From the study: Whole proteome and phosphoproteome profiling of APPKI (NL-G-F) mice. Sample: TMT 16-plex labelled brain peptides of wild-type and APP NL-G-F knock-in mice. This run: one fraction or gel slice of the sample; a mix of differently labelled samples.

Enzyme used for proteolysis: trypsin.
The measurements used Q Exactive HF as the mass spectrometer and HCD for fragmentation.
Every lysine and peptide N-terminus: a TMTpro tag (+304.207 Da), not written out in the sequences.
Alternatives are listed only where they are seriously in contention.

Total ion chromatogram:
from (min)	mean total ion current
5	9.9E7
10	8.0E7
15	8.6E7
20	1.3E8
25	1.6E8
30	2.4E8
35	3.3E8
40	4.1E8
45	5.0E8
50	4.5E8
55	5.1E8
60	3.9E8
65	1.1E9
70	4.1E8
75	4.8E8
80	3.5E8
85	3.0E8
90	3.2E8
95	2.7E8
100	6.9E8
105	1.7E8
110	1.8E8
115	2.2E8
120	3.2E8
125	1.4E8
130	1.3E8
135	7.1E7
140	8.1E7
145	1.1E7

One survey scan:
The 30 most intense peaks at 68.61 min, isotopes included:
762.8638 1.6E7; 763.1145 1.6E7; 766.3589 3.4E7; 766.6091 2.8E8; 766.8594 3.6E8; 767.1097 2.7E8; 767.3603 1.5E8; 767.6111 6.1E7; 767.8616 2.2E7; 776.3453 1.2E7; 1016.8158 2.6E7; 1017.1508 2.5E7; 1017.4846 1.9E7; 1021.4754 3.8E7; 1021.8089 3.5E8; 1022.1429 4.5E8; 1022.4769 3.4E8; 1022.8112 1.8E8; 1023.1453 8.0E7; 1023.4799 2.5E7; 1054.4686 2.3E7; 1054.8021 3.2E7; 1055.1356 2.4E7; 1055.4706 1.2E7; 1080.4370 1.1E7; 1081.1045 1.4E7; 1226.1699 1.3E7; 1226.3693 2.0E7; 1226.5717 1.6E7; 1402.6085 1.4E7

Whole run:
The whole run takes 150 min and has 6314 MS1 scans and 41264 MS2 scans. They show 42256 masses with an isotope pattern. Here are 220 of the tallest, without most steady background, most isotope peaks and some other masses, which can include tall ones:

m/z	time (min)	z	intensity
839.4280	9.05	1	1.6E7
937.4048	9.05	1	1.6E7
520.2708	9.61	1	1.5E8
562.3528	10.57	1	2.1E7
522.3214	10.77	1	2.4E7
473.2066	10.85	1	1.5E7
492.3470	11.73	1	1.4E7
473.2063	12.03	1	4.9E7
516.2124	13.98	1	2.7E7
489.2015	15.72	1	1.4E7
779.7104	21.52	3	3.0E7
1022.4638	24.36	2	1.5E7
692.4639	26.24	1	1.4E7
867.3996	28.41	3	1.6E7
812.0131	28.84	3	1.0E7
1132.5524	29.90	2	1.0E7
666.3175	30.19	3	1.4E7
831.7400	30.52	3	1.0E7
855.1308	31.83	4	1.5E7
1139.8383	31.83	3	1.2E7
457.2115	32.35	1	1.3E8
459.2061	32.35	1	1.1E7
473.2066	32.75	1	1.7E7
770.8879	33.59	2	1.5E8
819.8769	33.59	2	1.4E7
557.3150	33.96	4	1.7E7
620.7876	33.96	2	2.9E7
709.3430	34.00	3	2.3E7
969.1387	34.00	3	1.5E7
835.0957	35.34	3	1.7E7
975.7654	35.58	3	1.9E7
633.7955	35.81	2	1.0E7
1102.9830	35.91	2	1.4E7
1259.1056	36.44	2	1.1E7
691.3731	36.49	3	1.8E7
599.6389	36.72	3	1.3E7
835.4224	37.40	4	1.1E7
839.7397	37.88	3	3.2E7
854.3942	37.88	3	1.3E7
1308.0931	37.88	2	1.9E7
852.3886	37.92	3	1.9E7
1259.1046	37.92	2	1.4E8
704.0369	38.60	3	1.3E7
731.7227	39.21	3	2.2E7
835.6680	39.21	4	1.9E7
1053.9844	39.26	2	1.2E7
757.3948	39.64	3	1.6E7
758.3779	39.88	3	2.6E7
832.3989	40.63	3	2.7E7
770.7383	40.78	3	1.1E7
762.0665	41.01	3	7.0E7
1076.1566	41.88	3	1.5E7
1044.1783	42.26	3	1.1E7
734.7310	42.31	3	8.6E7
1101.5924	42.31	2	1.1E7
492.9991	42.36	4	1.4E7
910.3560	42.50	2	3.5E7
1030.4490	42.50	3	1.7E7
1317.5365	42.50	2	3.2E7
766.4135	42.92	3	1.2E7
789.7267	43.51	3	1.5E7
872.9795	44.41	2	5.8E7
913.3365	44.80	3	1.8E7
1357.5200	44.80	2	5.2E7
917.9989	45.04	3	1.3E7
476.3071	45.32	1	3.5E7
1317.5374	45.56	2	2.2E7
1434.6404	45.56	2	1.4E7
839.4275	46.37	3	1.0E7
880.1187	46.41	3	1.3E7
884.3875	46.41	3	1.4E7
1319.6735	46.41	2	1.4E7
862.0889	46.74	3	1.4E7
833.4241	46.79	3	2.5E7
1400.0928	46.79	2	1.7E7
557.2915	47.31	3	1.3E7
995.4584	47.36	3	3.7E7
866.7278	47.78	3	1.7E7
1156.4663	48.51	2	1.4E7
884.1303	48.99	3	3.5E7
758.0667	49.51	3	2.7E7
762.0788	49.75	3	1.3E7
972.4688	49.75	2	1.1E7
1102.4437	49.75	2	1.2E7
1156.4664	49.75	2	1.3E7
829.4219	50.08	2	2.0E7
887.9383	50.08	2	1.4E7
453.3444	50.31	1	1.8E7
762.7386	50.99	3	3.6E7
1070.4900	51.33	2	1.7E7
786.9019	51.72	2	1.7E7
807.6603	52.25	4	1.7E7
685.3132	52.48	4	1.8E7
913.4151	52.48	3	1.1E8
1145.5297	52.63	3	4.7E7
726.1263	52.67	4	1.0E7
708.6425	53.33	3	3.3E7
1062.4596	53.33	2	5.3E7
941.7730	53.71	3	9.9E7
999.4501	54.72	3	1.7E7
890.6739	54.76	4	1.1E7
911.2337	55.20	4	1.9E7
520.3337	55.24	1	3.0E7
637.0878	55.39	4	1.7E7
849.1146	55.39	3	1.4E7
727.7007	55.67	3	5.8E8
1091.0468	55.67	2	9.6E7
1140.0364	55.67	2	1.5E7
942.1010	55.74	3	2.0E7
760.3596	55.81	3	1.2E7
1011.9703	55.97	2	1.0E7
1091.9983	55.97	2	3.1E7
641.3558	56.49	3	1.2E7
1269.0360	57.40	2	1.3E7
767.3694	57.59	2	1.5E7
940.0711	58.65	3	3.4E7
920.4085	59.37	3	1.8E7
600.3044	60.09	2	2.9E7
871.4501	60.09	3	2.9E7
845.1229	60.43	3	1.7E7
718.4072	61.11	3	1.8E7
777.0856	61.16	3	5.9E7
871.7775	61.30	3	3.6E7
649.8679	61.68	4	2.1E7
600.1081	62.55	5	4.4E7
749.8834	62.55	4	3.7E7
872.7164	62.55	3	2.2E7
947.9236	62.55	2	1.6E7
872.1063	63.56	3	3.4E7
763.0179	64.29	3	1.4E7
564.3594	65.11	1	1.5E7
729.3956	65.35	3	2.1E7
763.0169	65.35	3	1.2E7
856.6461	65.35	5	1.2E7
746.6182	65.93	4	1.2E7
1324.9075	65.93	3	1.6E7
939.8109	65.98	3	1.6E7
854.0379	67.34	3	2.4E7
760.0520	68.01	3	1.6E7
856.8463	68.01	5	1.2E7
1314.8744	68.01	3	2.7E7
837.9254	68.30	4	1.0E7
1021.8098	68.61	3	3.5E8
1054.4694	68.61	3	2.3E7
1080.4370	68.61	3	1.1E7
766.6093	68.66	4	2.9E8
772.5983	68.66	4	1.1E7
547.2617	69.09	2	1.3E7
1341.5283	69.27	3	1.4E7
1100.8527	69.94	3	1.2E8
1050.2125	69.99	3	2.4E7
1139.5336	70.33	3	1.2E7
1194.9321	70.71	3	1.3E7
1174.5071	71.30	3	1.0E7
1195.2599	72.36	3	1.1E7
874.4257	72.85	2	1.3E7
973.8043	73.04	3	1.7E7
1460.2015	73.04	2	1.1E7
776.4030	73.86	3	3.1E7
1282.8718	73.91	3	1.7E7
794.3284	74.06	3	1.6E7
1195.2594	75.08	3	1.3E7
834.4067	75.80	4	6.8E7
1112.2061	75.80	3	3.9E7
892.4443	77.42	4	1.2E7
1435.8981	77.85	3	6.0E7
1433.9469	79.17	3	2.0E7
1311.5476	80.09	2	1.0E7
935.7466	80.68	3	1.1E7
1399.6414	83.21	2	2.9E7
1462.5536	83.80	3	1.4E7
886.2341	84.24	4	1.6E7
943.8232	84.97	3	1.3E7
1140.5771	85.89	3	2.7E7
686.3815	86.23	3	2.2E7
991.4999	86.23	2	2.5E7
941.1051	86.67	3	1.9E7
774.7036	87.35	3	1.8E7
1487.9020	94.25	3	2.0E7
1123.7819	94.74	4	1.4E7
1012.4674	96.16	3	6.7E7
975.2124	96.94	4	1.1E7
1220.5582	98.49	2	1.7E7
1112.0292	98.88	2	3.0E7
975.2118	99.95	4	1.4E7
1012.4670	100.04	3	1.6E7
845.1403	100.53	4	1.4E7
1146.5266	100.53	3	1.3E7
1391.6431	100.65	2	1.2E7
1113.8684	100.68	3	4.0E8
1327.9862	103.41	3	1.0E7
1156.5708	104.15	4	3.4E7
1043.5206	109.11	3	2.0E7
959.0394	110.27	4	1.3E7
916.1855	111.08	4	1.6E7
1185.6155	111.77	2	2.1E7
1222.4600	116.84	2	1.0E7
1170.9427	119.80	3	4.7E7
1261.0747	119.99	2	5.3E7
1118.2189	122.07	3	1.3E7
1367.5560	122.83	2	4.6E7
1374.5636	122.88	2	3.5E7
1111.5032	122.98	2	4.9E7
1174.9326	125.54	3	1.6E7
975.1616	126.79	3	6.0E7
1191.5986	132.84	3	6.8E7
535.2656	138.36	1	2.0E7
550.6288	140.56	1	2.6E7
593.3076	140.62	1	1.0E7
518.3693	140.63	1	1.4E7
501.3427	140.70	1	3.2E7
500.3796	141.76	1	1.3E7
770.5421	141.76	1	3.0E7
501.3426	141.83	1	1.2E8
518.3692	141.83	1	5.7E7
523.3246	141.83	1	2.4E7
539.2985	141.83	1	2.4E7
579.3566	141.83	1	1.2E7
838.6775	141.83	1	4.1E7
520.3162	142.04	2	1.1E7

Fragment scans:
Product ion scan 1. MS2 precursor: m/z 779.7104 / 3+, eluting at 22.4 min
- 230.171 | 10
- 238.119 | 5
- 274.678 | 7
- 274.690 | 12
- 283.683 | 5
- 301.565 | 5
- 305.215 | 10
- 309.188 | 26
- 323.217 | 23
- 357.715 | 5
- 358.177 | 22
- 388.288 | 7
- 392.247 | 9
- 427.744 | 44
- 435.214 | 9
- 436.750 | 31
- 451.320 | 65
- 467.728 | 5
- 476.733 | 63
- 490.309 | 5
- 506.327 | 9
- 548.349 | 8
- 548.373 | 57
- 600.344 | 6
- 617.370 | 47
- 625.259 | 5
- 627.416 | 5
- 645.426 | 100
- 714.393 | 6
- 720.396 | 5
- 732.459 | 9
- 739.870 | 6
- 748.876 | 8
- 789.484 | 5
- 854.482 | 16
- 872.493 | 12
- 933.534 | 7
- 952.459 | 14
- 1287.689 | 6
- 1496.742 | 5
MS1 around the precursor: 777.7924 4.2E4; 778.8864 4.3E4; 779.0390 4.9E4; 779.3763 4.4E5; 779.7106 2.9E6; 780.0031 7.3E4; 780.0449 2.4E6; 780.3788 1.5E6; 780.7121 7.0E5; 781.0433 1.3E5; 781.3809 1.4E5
Assignments: y3+ 645.426; y1+ 451.320; b6-H3PO4++ 476.733; y2+ 548.373; b3-H3PO4+ 617.370; b3-H3PO4++ 309.188; y3++ 323.217; b3++ 358.177; b6-H3PO4+ 952.459; y2++ 274.690; cleaved tag 305.215; y4+ 732.459; b5++ 435.214; b1+ 392.247; b2+ 548.349; b2++ 274.678; y7+ 933.534; y11+ 1287.689; b4-H3PO4++ 357.715; y5+ 789.484; y3-H2O+ 627.416
Peptide candidates:
1) SRS[Phospho]PGT[Phospho]PAGEGSGSPPK	95%
Protein: Alpha-adducin (Add1, Q9QYC0)

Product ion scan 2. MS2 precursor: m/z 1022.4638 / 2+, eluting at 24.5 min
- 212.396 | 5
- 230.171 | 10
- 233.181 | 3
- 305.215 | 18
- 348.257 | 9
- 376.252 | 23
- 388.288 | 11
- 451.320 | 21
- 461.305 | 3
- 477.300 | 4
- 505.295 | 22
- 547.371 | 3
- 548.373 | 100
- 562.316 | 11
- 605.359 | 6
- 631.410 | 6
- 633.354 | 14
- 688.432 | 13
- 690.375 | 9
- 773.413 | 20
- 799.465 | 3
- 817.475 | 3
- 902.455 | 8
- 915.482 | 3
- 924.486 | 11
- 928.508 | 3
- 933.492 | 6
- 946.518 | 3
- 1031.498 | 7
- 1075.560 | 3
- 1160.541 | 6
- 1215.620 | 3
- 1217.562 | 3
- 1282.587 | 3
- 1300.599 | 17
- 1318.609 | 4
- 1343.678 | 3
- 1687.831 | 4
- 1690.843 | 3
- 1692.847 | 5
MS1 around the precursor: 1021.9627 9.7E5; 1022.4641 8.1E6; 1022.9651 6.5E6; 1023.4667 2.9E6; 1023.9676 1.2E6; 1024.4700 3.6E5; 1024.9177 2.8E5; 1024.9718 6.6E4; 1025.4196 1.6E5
Assignments: y2+ 548.373; b1+ 376.252; b2+ 505.295; y1+ 451.320; b6-H3PO4+ 773.413; cleaved tag 305.215; b4+ 633.354; y4-H3PO4+ 688.432; b3+ 562.316; a1+ 348.257; b5+ 690.375; b7-H3PO4+ 902.455; b8-H3PO4+ 1031.498; b9-H3PO4+ 1160.541; a4+ 605.359; y3-H3PO4+ 631.410; a2+ 477.300; y6-H3PO4+ 946.518; y5-H3PO4+ 817.475; b10-H3PO4+ 1217.562; y7-H3PO4+ 1075.560
Peptide candidates:
1) AEGAGT[Phospho]EEEGT[Phospho]PK	99%
Protein: Brain acid soluble protein 1 (Basp1, Q91XV3)

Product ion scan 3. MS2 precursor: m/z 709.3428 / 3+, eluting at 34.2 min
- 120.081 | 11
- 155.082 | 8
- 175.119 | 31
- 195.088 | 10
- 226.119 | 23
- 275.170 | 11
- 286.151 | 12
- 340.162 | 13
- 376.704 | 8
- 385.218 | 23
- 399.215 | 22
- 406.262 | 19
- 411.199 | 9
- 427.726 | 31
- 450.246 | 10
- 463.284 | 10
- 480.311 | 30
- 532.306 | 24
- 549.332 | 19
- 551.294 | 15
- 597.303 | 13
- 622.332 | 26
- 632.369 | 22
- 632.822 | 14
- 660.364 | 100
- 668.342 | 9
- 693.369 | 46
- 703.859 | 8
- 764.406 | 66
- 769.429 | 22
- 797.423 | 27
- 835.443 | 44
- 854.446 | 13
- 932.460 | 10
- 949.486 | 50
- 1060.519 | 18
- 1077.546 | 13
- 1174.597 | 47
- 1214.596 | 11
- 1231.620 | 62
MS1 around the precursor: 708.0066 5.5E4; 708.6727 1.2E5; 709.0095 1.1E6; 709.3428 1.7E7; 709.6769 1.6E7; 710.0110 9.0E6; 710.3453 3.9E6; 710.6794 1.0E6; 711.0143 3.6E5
Assignments: b4-H3PO4+ 660.364; y7+ 764.406; y12+ 1231.620; y9+ 949.486; y11+ 1174.597; y6+ 693.369; y8+ 835.443; y1+ 175.119; b6-H3PO4++ 427.726; b5-H3PO4+ 797.423; y5+ 622.332; b3-H3PO4+ 532.306; internal PQ 226.119; b5-H3PO4++ 399.215; b1+ 406.262; y10-NH3+ 1060.519; y4+ 551.294; b10-H3PO4++ 632.822; internal PQN 340.162; b6-H3PO4+ 854.446; b9-H3PO4++ 597.303; y10+ 1077.546; y2-NH3+ 286.151; y12-NH3+ 1214.596; imm. F 120.081; b2+ 463.284; y3+ 450.246; internal HG 195.088; y9-NH3+ 932.460; b11-H3PO4++ 668.342; internal PQNA 411.199; internal GP 155.082; b12-H3PO4++ 703.859
Peptide candidates:
1) TGS[Phospho]QHGPQNAAAATFQR	99%
Protein: Catenin delta-2 (Ctnnd2, O35927)

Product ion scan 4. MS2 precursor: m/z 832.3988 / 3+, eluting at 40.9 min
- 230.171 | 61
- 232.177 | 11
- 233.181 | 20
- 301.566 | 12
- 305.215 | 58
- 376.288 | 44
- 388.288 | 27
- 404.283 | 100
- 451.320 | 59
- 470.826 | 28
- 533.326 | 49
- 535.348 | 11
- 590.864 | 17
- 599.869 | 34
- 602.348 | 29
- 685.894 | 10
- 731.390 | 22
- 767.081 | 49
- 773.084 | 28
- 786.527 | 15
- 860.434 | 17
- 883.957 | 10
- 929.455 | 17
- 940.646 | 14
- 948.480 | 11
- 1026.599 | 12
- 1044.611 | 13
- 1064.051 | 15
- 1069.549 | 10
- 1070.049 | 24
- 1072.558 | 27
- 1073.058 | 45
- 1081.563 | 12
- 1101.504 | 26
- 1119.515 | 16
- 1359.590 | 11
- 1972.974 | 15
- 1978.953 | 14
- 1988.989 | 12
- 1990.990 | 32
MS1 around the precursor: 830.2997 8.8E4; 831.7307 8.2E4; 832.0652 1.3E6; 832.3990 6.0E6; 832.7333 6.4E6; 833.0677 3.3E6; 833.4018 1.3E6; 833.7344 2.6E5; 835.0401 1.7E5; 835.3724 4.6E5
Assignments: b1+ 404.283; y1+ 451.320; cleaved tag 305.215; b2+ 533.326; a1+ 376.288; y5++ 599.869; b3-H3PO4+ 602.348; y3++ 470.826; b4-H3PO4+ 731.390; y5-H2O++ 590.864; b5-H3PO4+ 860.434; y3+ 940.646; y4++ 535.348; y7++ 685.894
Peptide candidates:
1) VES[Phospho]EES[Phospho]GDEEGKK	99%
Protein: Protein phosphatase 1 regulatory subunit 7 (Ppp1r7, Q3UM45)

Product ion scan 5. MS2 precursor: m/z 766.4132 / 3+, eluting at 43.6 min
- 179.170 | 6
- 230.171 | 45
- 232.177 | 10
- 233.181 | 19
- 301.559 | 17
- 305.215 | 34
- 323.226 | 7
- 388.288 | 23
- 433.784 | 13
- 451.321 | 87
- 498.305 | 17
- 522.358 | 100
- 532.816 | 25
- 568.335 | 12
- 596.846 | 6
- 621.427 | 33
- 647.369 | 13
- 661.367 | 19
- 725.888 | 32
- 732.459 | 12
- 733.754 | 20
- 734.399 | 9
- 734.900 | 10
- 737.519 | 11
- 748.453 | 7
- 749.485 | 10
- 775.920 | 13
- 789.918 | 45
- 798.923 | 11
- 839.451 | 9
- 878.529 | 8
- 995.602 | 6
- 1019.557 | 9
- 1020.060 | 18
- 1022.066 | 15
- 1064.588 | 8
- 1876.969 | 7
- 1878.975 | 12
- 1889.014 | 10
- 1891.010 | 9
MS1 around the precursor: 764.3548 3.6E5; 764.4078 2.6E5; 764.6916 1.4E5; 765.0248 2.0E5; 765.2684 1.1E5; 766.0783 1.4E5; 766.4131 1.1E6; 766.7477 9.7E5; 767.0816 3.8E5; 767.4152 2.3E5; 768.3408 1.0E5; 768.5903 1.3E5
Assignments: y2+ 522.358; y1+ 451.321; b9-H3PO4++ 789.918; cleaved tag 305.215; y3+ 621.427; b8-H3PO4++ 725.888; b4-H3PO4++ 532.816; p-H3PO4+++ 733.754; b7-H3PO4++ 661.367; b3++ 498.305; b2++ 433.784; b5-H3PO4++ 568.335; y4-NH3+ 732.459; b1+ 737.519; y4+ 749.485; b10-H3PO4++ 839.451; y5+ 878.529; y7+ 1064.588; b3+ 995.602; b6-H3PO4++ 596.846
Peptide candidates:
1) KEES[Phospho]AGEEQVAK	99%
Protein: Neurofilament light polypeptide (Nefl, P08551)

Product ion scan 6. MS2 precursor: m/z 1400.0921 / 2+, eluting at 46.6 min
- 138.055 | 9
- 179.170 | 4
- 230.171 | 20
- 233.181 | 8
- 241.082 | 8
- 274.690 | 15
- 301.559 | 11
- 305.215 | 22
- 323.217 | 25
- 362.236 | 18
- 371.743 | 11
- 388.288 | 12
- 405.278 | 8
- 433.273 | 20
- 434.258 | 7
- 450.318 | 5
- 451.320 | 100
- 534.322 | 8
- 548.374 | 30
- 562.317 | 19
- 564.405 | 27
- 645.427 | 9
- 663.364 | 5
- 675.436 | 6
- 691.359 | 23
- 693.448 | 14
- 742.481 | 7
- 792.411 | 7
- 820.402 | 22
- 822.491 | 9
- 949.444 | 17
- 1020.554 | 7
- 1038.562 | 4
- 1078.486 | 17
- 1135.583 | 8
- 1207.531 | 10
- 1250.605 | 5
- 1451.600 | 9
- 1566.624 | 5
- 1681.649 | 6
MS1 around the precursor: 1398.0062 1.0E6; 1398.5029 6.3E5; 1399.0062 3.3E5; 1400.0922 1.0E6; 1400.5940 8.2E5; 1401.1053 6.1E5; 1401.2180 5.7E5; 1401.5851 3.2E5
Assignments: y1+ 451.320; y2+ 564.405; b4+ 691.359; cleaved tag 305.215; b5+ 820.402; b2+ 433.273; b3+ 562.317; b1+ 362.236; b7+ 1078.486; b6+ 949.444; y3+ 693.448; b8+ 1207.531; y4+ 822.491; b10+ 1451.600; y7-H3PO4+ 1135.583; a2+ 405.278; a3+ 534.322; y6-H3PO4+ 1020.554; a5+ 792.411; y3-H2O+ 675.436; b12+ 1681.649; a4+ 663.364; b11+ 1566.624; y8-H3PO4+ 1250.605
Peptide candidates:
1) GAEEEEEEEDDDS[Phospho]EEEIK	99%
Protein: Dematin (Dmtn, Q9WV69)

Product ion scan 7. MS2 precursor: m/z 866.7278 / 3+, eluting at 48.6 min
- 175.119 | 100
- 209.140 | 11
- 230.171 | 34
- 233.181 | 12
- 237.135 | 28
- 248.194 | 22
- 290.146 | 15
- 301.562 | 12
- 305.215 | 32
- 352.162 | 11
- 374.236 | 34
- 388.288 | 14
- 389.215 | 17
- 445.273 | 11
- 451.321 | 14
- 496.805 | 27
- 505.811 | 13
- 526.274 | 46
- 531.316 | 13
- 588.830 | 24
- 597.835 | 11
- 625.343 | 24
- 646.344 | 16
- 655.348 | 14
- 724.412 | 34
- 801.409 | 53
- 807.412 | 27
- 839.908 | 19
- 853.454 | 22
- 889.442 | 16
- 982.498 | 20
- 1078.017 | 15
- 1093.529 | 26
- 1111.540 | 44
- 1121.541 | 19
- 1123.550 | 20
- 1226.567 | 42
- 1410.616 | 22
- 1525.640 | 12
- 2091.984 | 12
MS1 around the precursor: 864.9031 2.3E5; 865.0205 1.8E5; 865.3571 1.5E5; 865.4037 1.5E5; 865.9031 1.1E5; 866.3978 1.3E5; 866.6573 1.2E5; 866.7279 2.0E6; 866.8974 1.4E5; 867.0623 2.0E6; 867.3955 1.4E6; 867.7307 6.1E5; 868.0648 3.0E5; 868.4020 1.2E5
Assignments: y1+ 175.119; y4+ 526.274; y9+ 1111.540; y10+ 1226.567; y6+ 724.412; cleaved tag 305.215; internal VH 237.135; b4-H3PO4++ 496.805; y9-H2O+ 1093.529; y5+ 625.343; y12-H3PO4+ 1410.616; y7+ 853.454; y8+ 982.498; y3+ 389.215; y2+ 290.146; y13-H3PO4+ 1525.640; internal HVD 352.162; internal VH-CO 209.140; b2-H3PO4+ 445.273
Peptide candidates:
1) S[Phospho]AKDS[Phospho]DDEEEVVHVDR	99%
Protein: Syntaxin-1B (Stx1b, P61264)

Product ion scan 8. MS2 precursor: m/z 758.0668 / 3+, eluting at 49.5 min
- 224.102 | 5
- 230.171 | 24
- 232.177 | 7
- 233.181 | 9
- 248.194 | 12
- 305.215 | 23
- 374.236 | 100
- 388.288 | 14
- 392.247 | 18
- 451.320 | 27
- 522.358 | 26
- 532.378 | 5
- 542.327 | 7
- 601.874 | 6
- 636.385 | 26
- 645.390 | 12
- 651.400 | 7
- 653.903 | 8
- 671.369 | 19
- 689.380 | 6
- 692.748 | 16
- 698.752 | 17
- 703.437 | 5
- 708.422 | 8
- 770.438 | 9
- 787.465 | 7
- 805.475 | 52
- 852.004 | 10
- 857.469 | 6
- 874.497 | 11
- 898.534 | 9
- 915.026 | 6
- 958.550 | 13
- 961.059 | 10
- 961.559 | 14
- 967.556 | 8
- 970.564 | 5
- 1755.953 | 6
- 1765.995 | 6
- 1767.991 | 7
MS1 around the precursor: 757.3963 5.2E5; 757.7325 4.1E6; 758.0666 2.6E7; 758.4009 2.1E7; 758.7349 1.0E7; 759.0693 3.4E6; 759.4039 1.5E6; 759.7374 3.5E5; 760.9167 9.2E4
Assignments: y5+ 805.475; y1+ 451.320; y2+ 522.358; cleaved tag 305.215; b4-H3PO4+ 671.369; y6-H3PO4+ 874.497; y11-H3PO4++ 852.004; b5-H3PO4+ 770.438; y7-H3PO4++ 653.903; y4+ 708.422; b3-H3PO4+ 542.327; y3+ 651.400; y5-H2O+ 787.465; b6-H3PO4++ 601.874; y8-H3PO4++ 703.437
Peptide candidates:
1) S[Phospho]PAEVKS[Phospho]PGEAK	99%
Protein: Neurofilament heavy polypeptide (Nefh, P19246)

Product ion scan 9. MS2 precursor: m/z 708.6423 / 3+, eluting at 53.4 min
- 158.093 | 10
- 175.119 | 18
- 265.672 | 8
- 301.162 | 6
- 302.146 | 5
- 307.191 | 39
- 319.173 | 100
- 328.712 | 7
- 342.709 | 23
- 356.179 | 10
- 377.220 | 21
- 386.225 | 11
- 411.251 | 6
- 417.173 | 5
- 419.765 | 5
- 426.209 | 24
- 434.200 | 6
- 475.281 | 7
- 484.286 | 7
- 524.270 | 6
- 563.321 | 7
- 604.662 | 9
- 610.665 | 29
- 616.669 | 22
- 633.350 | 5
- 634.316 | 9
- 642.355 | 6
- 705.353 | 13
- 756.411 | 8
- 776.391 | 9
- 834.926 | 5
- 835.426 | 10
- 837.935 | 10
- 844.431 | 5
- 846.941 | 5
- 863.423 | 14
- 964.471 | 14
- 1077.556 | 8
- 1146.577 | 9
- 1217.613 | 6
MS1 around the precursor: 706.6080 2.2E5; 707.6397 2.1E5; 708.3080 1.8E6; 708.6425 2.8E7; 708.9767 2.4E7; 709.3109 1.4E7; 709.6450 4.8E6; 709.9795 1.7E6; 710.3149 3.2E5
Assignments: y3+ 319.173; y1+ 175.119; y9+ 863.423; y10+ 964.471; y7+ 705.353; y1-NH3+ 158.093; b3-H3PO4++ 356.179; y8+ 776.391; y6+ 634.316; y12-H3PO4+ 1146.577; b2-H3PO4++ 265.672; y11+ 1077.556; y13-H3PO4+ 1217.613; y3-H2O+ 301.162; y4+ 434.200; y3-NH3+ 302.146; y4-NH3+ 417.173
Peptide candidates:
1) S[Phospho]RT[Phospho]AS[Phospho]LTSAASIDGSR	99%
Protein: Protein NDRG2 (Ndrg2, Q9QYG0)

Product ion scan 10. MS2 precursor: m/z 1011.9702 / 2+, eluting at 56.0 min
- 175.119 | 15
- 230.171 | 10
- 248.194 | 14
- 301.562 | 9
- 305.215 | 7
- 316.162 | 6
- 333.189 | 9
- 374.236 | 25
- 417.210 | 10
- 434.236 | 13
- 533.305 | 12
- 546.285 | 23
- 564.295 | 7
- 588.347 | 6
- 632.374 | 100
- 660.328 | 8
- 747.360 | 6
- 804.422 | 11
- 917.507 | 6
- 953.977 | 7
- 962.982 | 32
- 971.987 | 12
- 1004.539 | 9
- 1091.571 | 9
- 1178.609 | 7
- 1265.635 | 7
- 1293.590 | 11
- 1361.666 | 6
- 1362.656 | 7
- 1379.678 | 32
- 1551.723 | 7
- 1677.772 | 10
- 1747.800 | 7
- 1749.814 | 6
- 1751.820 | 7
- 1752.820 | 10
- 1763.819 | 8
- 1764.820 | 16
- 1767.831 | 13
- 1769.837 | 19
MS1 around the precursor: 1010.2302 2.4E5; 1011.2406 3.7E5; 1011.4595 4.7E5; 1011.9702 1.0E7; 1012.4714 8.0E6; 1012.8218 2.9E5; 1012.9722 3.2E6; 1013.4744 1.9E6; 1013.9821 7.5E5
Assignments: y6+ 632.374; p-H3PO4++ 962.982; y14+ 1379.678; y11++ 546.285; y1+ 175.119; y4+ 434.236; y5+ 533.305; y8+ 804.422; b11-H3PO4+ 1293.590; y4-NH3+ 417.210; y10+ 1004.539; y3+ 333.189; y11+ 1091.571; b4-H3PO4+ 660.328; y12+ 1178.609; y13+ 1265.635; y14-NH3+ 1362.656; cleaved tag 305.215; y16+ 1551.723; y9+ 917.507; y14-H2O+ 1361.666; y3-NH3+ 316.162; b5-H3PO4+ 747.360
Peptide candidates:
1) S[Phospho]GDNSSSSLGDVVTGTR	99%
Protein: Voltage-dependent L-type calcium channel subunit beta-1 (Cacnb1, Q8R3Z5)

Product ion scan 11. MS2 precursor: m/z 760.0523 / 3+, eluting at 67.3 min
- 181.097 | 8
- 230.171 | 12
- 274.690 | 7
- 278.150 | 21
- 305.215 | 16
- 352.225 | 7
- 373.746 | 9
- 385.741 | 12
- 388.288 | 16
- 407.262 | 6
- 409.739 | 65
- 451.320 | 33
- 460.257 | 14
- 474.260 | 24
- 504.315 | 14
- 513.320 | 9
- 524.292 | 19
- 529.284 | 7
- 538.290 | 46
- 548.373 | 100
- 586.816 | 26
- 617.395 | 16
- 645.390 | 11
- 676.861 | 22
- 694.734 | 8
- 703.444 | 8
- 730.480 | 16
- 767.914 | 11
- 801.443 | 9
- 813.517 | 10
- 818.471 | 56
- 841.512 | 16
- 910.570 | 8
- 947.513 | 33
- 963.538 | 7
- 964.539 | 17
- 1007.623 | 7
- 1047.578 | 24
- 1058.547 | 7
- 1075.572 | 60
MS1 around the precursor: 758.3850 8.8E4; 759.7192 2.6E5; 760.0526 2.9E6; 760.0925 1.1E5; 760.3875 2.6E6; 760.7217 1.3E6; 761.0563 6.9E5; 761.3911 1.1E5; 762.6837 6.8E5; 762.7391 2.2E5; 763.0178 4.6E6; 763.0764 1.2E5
Assignments: y2+ 548.373; b4++ 409.739; b6+ 1075.572; b4+ 818.471; b6++ 538.290; b5+ 947.513; y1+ 451.320; b7++ 586.816; b5++ 474.260; a6+ 1047.578; b9-H3PO4++ 676.861; cleaved tag 305.215; y4-H3PO4+ 730.480; y3-H3PO4+ 617.395; b4-NH3+ 801.443; b3+ 703.444; y2++ 274.690; b6-NH3+ 1058.547; b6-H2O++ 529.284; b3++ 352.225
Peptide candidates:
1) RLEDEQPPT[Phospho]LS[Phospho]PK	99%
Protein: Calcium-activated potassium channel subunit alpha-1 (Kcnma1, Q08460)

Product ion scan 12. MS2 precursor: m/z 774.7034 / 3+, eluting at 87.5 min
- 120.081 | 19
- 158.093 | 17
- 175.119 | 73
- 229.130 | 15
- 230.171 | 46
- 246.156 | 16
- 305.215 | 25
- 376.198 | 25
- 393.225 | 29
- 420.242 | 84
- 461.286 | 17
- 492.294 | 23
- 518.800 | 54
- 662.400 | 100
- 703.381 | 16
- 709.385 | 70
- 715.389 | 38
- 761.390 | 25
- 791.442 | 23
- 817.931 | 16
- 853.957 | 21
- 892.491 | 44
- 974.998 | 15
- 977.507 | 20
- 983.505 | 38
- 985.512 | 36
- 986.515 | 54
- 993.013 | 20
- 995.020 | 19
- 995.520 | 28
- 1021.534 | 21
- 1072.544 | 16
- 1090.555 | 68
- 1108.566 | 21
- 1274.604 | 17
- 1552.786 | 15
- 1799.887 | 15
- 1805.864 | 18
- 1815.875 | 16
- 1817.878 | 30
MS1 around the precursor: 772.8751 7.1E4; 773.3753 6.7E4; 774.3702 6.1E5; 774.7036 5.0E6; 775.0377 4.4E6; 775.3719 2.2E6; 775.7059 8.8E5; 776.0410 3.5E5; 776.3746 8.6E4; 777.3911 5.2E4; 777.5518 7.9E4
Assignments: y6+ 662.400; b1+ 420.242; y1+ 175.119; y10-H3PO4+ 1090.555; b4-H3PO4++ 518.800; y8+ 892.491; y3+ 393.225; y3-NH3+ 376.198; cleaved tag 305.215; y7+ 791.442; y4+ 492.294; y9+ 1021.534; imm. F 120.081; y1-NH3+ 158.093; b3-H3PO4++ 461.286; y2+ 246.156; y2-NH3+ 229.130
Peptide candidates:
1) DKS[Phospho]DS[Phospho]ETEGLVFAR	99%
Protein: Erythrocyte membrane protein band 4.1 like 1 (Epb41l1, E9PV14)

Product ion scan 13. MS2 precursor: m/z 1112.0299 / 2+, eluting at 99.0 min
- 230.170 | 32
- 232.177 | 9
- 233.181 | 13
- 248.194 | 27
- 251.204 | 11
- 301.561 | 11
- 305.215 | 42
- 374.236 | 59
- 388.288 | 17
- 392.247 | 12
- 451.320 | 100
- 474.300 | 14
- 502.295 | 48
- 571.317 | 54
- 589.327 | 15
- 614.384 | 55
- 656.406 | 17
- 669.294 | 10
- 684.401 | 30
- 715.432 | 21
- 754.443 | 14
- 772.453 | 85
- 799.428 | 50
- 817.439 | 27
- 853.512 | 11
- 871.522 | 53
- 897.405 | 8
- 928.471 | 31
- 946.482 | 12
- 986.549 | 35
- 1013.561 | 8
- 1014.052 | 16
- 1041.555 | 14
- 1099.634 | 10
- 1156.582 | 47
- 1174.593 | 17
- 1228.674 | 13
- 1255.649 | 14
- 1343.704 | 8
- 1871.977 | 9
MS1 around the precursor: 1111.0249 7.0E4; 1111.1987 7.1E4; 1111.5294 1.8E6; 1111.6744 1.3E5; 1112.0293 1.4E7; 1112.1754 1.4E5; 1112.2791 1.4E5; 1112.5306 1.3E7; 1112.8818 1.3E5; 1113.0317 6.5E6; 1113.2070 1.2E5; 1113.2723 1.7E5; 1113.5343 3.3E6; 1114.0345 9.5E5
Assignments: y1+ 451.320; y4+ 772.453; y2+ 614.384; y5+ 871.522; b2-H3PO4+ 502.295; cleaved tag 305.215; y6+ 986.549; y3+ 715.432; y4-H2O+ 754.443; y8+ 1228.674; y5-H2O+ 853.512; b3-H3PO4+ 669.294; y7+ 1099.634; b5-H3PO4+ 897.405; y9+ 1343.704
Peptide candidates:
1) S[Phospho]QS[Phospho]IDEIDVGTYK	99%
Protein: Leucine-rich repeat-containing protein 7 (Lrrc7, Q80TE7)

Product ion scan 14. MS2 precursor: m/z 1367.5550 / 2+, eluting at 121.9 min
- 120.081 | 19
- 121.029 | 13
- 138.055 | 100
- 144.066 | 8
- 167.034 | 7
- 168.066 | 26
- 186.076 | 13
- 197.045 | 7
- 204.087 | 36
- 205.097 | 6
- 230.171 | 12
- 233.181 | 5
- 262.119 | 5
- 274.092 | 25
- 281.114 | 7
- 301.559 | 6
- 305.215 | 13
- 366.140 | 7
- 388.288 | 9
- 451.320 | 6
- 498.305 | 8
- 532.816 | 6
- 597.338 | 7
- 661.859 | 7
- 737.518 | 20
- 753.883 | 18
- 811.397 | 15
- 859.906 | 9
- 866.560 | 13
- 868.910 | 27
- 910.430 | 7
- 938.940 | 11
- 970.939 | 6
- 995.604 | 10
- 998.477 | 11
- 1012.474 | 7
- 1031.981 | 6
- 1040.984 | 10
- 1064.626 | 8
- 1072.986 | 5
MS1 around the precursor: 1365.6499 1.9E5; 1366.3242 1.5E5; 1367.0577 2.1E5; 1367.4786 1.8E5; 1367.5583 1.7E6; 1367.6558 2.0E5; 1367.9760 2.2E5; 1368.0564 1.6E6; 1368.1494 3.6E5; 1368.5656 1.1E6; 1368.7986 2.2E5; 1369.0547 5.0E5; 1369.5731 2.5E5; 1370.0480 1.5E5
Assignments: b1+ 737.518; imm. F 120.081; b2+ 866.560; cleaved tag 305.215; b3+ 995.604; b4-H3PO4+ 1064.626; y2+ 281.114
Peptide candidates:
1) KEES[Phospho]EES[Phospho]DDDM[Oxidation]GFGLFD	90%
Protein: Large ribosomal subunit protein P2 (Rplp2, P99027)

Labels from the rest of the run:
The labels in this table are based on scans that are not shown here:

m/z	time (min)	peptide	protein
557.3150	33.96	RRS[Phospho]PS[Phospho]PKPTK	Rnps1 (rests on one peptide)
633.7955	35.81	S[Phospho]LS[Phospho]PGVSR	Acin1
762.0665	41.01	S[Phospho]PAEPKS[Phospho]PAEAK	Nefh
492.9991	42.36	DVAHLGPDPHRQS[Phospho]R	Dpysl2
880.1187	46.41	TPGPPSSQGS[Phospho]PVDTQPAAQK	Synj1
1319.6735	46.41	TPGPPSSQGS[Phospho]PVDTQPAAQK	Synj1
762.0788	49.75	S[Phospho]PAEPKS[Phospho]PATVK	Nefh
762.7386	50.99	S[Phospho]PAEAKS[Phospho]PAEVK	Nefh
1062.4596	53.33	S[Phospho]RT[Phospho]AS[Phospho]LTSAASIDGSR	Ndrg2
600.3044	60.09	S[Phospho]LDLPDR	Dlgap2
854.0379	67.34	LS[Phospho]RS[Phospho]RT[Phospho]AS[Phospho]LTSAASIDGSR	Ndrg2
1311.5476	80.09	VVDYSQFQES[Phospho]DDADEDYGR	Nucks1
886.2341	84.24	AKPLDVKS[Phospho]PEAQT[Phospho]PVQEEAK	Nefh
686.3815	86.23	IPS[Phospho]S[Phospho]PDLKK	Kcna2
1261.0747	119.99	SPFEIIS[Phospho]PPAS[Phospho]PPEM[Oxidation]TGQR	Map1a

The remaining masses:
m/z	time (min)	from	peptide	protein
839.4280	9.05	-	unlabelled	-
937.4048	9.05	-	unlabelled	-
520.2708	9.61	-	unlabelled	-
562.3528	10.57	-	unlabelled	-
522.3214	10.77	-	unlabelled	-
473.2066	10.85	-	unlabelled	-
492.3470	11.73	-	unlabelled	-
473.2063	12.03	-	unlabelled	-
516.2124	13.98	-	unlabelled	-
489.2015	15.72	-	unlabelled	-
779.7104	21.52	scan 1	SRS[Phospho]PGT[Phospho]PAGEGSGSPPK	Add1
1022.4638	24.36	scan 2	AEGAGT[Phospho]EEEGT[Phospho]PK	Basp1
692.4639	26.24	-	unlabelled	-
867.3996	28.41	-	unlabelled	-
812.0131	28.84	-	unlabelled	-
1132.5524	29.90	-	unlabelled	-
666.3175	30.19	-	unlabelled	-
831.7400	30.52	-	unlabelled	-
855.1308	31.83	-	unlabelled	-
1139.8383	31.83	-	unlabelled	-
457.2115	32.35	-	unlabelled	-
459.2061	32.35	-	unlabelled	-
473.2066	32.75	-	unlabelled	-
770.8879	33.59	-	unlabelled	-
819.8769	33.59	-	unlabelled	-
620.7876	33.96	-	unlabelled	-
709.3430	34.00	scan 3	TGS[Phospho]QHGPQNAAAATFQR	Ctnnd2
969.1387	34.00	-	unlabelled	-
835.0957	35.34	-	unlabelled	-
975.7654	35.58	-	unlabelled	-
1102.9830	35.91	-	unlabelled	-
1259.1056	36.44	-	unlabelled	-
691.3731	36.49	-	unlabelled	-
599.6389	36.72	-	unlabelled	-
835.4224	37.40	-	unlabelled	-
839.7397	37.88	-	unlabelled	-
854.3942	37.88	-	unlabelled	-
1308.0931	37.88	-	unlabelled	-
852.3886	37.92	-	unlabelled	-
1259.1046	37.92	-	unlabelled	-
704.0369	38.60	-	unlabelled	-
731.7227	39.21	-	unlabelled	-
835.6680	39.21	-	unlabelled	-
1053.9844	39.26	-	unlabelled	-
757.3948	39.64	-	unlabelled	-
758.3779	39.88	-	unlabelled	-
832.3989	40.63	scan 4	VES[Phospho]EES[Phospho]GDEEGKK	Ppp1r7
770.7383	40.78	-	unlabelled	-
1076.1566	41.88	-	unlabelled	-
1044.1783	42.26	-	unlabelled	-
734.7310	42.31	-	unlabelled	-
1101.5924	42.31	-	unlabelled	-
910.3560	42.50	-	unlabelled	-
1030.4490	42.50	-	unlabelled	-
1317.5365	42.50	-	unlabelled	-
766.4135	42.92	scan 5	KEES[Phospho]AGEEQVAK	Nefl
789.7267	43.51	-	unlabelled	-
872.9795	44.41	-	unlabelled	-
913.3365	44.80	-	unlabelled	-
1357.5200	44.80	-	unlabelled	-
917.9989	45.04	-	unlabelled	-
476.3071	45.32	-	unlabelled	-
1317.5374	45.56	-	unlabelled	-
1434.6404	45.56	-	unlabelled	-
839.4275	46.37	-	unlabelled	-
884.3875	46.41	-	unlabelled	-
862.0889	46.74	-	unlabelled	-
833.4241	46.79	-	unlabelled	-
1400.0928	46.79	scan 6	GAEEEEEEEDDDS[Phospho]EEEIK	Dmtn
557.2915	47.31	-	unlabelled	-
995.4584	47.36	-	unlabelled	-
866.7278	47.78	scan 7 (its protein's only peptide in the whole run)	S[Phospho]AKDS[Phospho]DDEEEVVHVDR	Stx1b (rests on one peptide)
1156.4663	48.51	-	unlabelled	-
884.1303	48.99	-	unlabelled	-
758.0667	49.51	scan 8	S[Phospho]PAEVKS[Phospho]PGEAK	Nefh
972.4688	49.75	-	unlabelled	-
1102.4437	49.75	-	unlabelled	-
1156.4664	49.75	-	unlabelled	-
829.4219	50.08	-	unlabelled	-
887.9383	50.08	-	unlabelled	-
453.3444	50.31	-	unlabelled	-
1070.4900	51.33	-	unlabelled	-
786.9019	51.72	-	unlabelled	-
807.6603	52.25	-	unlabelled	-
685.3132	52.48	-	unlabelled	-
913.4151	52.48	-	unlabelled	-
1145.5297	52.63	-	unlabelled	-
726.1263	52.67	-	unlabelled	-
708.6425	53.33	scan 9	S[Phospho]RT[Phospho]AS[Phospho]LTSAASIDGSR	Ndrg2
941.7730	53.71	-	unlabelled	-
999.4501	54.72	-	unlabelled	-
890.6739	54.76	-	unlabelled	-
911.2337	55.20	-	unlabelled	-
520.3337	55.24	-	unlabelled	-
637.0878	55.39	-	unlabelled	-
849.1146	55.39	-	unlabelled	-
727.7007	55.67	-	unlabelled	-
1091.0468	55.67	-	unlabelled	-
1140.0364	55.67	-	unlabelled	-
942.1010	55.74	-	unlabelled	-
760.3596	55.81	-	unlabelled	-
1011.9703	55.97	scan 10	S[Phospho]GDNSSSSLGDVVTGTR	Cacnb1
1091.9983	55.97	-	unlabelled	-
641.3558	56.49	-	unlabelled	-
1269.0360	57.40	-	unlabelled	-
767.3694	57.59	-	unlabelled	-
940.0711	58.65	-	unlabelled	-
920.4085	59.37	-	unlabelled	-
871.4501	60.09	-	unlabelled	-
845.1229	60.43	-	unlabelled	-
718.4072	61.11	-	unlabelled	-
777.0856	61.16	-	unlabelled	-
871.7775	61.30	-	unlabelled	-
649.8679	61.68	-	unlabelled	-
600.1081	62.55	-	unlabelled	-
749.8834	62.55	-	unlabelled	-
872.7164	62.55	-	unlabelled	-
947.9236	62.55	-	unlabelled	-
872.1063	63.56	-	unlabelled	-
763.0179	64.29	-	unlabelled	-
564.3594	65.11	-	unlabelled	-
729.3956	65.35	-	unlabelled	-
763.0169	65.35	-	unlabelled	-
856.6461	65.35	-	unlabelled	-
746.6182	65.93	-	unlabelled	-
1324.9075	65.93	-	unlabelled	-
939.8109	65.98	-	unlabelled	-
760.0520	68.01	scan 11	RLEDEQPPT[Phospho]LS[Phospho]PK	Kcnma1
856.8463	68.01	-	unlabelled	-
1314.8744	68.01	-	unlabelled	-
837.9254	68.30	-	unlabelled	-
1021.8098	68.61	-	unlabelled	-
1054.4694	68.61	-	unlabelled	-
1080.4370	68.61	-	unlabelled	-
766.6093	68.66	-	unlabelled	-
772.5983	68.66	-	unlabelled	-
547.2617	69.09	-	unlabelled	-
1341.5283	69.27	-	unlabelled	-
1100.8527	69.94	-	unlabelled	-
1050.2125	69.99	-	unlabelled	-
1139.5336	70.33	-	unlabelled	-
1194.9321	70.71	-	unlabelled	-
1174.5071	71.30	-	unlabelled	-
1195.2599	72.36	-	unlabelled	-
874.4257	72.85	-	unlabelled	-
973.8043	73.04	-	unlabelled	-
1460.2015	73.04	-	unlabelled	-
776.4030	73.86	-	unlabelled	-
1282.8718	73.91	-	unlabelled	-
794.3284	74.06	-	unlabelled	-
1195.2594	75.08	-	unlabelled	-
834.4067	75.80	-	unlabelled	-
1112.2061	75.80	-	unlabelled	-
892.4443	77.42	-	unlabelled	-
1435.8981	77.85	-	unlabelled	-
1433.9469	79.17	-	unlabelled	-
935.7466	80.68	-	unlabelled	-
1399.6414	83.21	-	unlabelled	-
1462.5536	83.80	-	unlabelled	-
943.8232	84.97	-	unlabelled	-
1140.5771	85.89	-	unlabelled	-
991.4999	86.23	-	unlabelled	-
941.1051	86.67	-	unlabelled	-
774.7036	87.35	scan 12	DKS[Phospho]DS[Phospho]ETEGLVFAR	Epb41l1
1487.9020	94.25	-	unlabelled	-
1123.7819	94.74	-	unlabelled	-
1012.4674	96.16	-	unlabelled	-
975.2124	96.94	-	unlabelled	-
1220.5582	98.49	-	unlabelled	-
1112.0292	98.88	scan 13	S[Phospho]QS[Phospho]IDEIDVGTYK	Lrrc7
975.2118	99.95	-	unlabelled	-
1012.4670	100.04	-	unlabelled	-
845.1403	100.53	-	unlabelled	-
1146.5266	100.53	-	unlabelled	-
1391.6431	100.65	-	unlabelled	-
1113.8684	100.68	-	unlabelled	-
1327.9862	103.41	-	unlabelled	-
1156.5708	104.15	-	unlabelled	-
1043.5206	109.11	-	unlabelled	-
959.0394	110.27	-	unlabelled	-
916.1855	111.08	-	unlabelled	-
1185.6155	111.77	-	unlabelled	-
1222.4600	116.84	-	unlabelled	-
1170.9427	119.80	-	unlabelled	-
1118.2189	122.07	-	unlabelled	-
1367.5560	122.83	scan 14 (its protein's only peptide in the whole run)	KEES[Phospho]EES[Phospho]DDDM[Oxidation]GFGLFD	Rplp2 (rests on one peptide)
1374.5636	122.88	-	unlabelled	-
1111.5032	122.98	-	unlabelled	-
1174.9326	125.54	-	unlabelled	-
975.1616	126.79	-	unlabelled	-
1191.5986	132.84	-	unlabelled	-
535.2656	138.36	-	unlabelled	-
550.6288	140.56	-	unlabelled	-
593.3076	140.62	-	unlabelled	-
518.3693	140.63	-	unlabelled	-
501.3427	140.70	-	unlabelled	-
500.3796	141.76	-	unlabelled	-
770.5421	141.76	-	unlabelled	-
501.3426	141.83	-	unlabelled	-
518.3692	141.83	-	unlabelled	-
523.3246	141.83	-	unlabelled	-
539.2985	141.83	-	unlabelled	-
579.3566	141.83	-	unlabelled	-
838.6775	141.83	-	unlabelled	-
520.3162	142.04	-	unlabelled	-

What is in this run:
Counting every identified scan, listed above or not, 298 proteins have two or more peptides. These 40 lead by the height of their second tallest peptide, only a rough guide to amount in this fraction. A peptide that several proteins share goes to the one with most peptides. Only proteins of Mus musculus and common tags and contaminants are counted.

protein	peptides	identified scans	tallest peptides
Neurofilament heavy polypeptide (Nefh, P19246)	20	42	7.0E7 3.6E7 2.7E7
Alpha-adducin (Add1, Q9QYC0)	6	21	3.4E7 3.0E7 1.3E6
Protein NDRG2 (Ndrg2, Q9QYG0)	3	55	5.3E7 2.4E7 0
Dihydropyrimidinase-related protein 2 (Dpysl2, A0AAQ4VMY7)	6	34	1.7E8 1.4E7 9.3E6
Dematin (Dmtn, Q9WV69)	6	18	1.7E7 9.4E6 0
Spectrin beta chain, non-erythrocytic 1 (Sptbn1, Q62261)	7	42	2.6E7 9.2E6 3.7E6
Erythrocyte membrane protein band 4.1 like 1 (Epb41l1, E9PV14)	11	47	1.8E7 8.8E6 8.2E6
Neurofilament medium polypeptide (Nefm, P08553)	6	15	9.6E6 6.5E6 4.6E6
Microtubule-associated protein 2 (Map2, P20357)	20	65	5.6E6 5.0E6 3.9E6
Neurofilament light polypeptide (Nefl, P08551)	4	16	1.2E7 4.3E6 7.5E5
Amphiphysin (Amph, Q7TQF7)	2	5	6.0E6 4.3E6
Microtubule-associated protein 1A (Map1a, Q9QYR6)	12	41	5.3E7 3.8E6 1.8E6
Transcriptional regulator protein Pur-beta (Purb, O35295)	3	10	6.4E6 3.7E6 2.0E5
Microtubule-associated protein tau (Mapt, P10637)	12	54	8.4E6 3.5E6 3.3E6
Catenin alpha-2 (Ctnna2, Q61301)	3	7	8.8E6 3.5E6 2.3E5
Serine/arginine repetitive matrix protein 1 (Srrm1, Q52KI8)	15	84	3.9E6 3.4E6 3.2E6
1-phosphatidylinositol 4,5-bisphosphate phosphodiesterase beta-1 (Plcb1, Q9Z1B3)	5	20	2.5E7 3.4E6 1.5E6
Heat shock protein HSP 90-alpha (Hsp90aa1, P07901)	5	15	8.5E6 3.4E6 8.6E5
Excitatory amino acid transporter 2 (Slc1a2, P43006)	6	25	7.8E6 3.3E6 1.4E6
Sodium-dependent neutral amino acid transporter SLC6A17 (Slc6a17, Q8BJI1)	3	8	3.4E6 2.8E6 0
Serine/arginine repetitive matrix protein 2 (Srrm2, Q8BTI8)	20	41	2.9E6 2.4E6 1.3E6
Synaptic vesicle glycoprotein 2A (Sv2a, Q9JIS5)	3	20	3.0E6 2.2E6 3.5E5
Protein bassoon (Bsn, O88737)	8	16	1.3E7 2.2E6 2.0E6
SH3-containing GRB2-like protein 3-interacting protein 1 (Sgip1, Q8VD37)	11	37	6.0E6 2.1E6 1.8E6
Myc box-dependent-interacting protein 1 (Bin1, O08539)	2	12	1.7E7 1.8E6
Protein phosphatase 1 regulatory subunit 1B (Ppp1r1b, Q60829)	3	11	3.9E6 1.8E6 1.7E6
Calmodulin-regulated spectrin-associated protein 2 (Camsap2, Q8C1B1)	4	10	5.6E6 1.8E6 0
Heterogeneous nuclear ribonucleoprotein U-like protein 2 (Hnrnpul2, Q00PI9)	4	9	1.9E6 1.8E6 9.6E5
Serine/threonine-protein kinase PRP4 homolog (Prp4k, Q61136)	2	9	2.3E6 1.7E6
Apoptotic chromatin condensation inducer in the nucleus (Acin1, Q9JIX8)	2	3	1.0E7 1.7E6
Protein piccolo (Pclo, Q9QYX7)	14	33	2.9E6 1.6E6 8.0E5
Calnexin (Canx, P35564)	3	9	1.9E6 1.6E6 1.3E5
Signal-induced proliferation-associated 1-like protein 1 (Sipa1l1, Q8C0T5)	3	7	2.2E6 1.6E6 1.8E5
Microtubule-associated protein 1B (Map1b, P14873)	23	71	1.9E6 1.5E6 1.0E6
Metabotropic glutamate receptor 5 (Grm5, Q3UVX5)	2	7	7.2E6 1.5E6
Monocarboxylate transporter 1 (Slc16a1, P53986)	2	6	8.9E6 1.4E6
Rho GTPase-activating protein 5 (Arhgap5, P97393)	2	6	9.3E6 1.4E6
Coiled-coil domain-containing protein 6 (Ccdc6, D3YZP9)	2	5	1.5E6 1.4E6
SRC kinase signaling inhibitor 1 (Srcin1, Q9QWI6)	10	21	3.1E6 1.3E6 1.1E6
Sodium/potassium-transporting ATPase subunit alpha-1 (Atp1a1, Q8VDN2)	4	11	1.7E6 1.3E6 1.3E5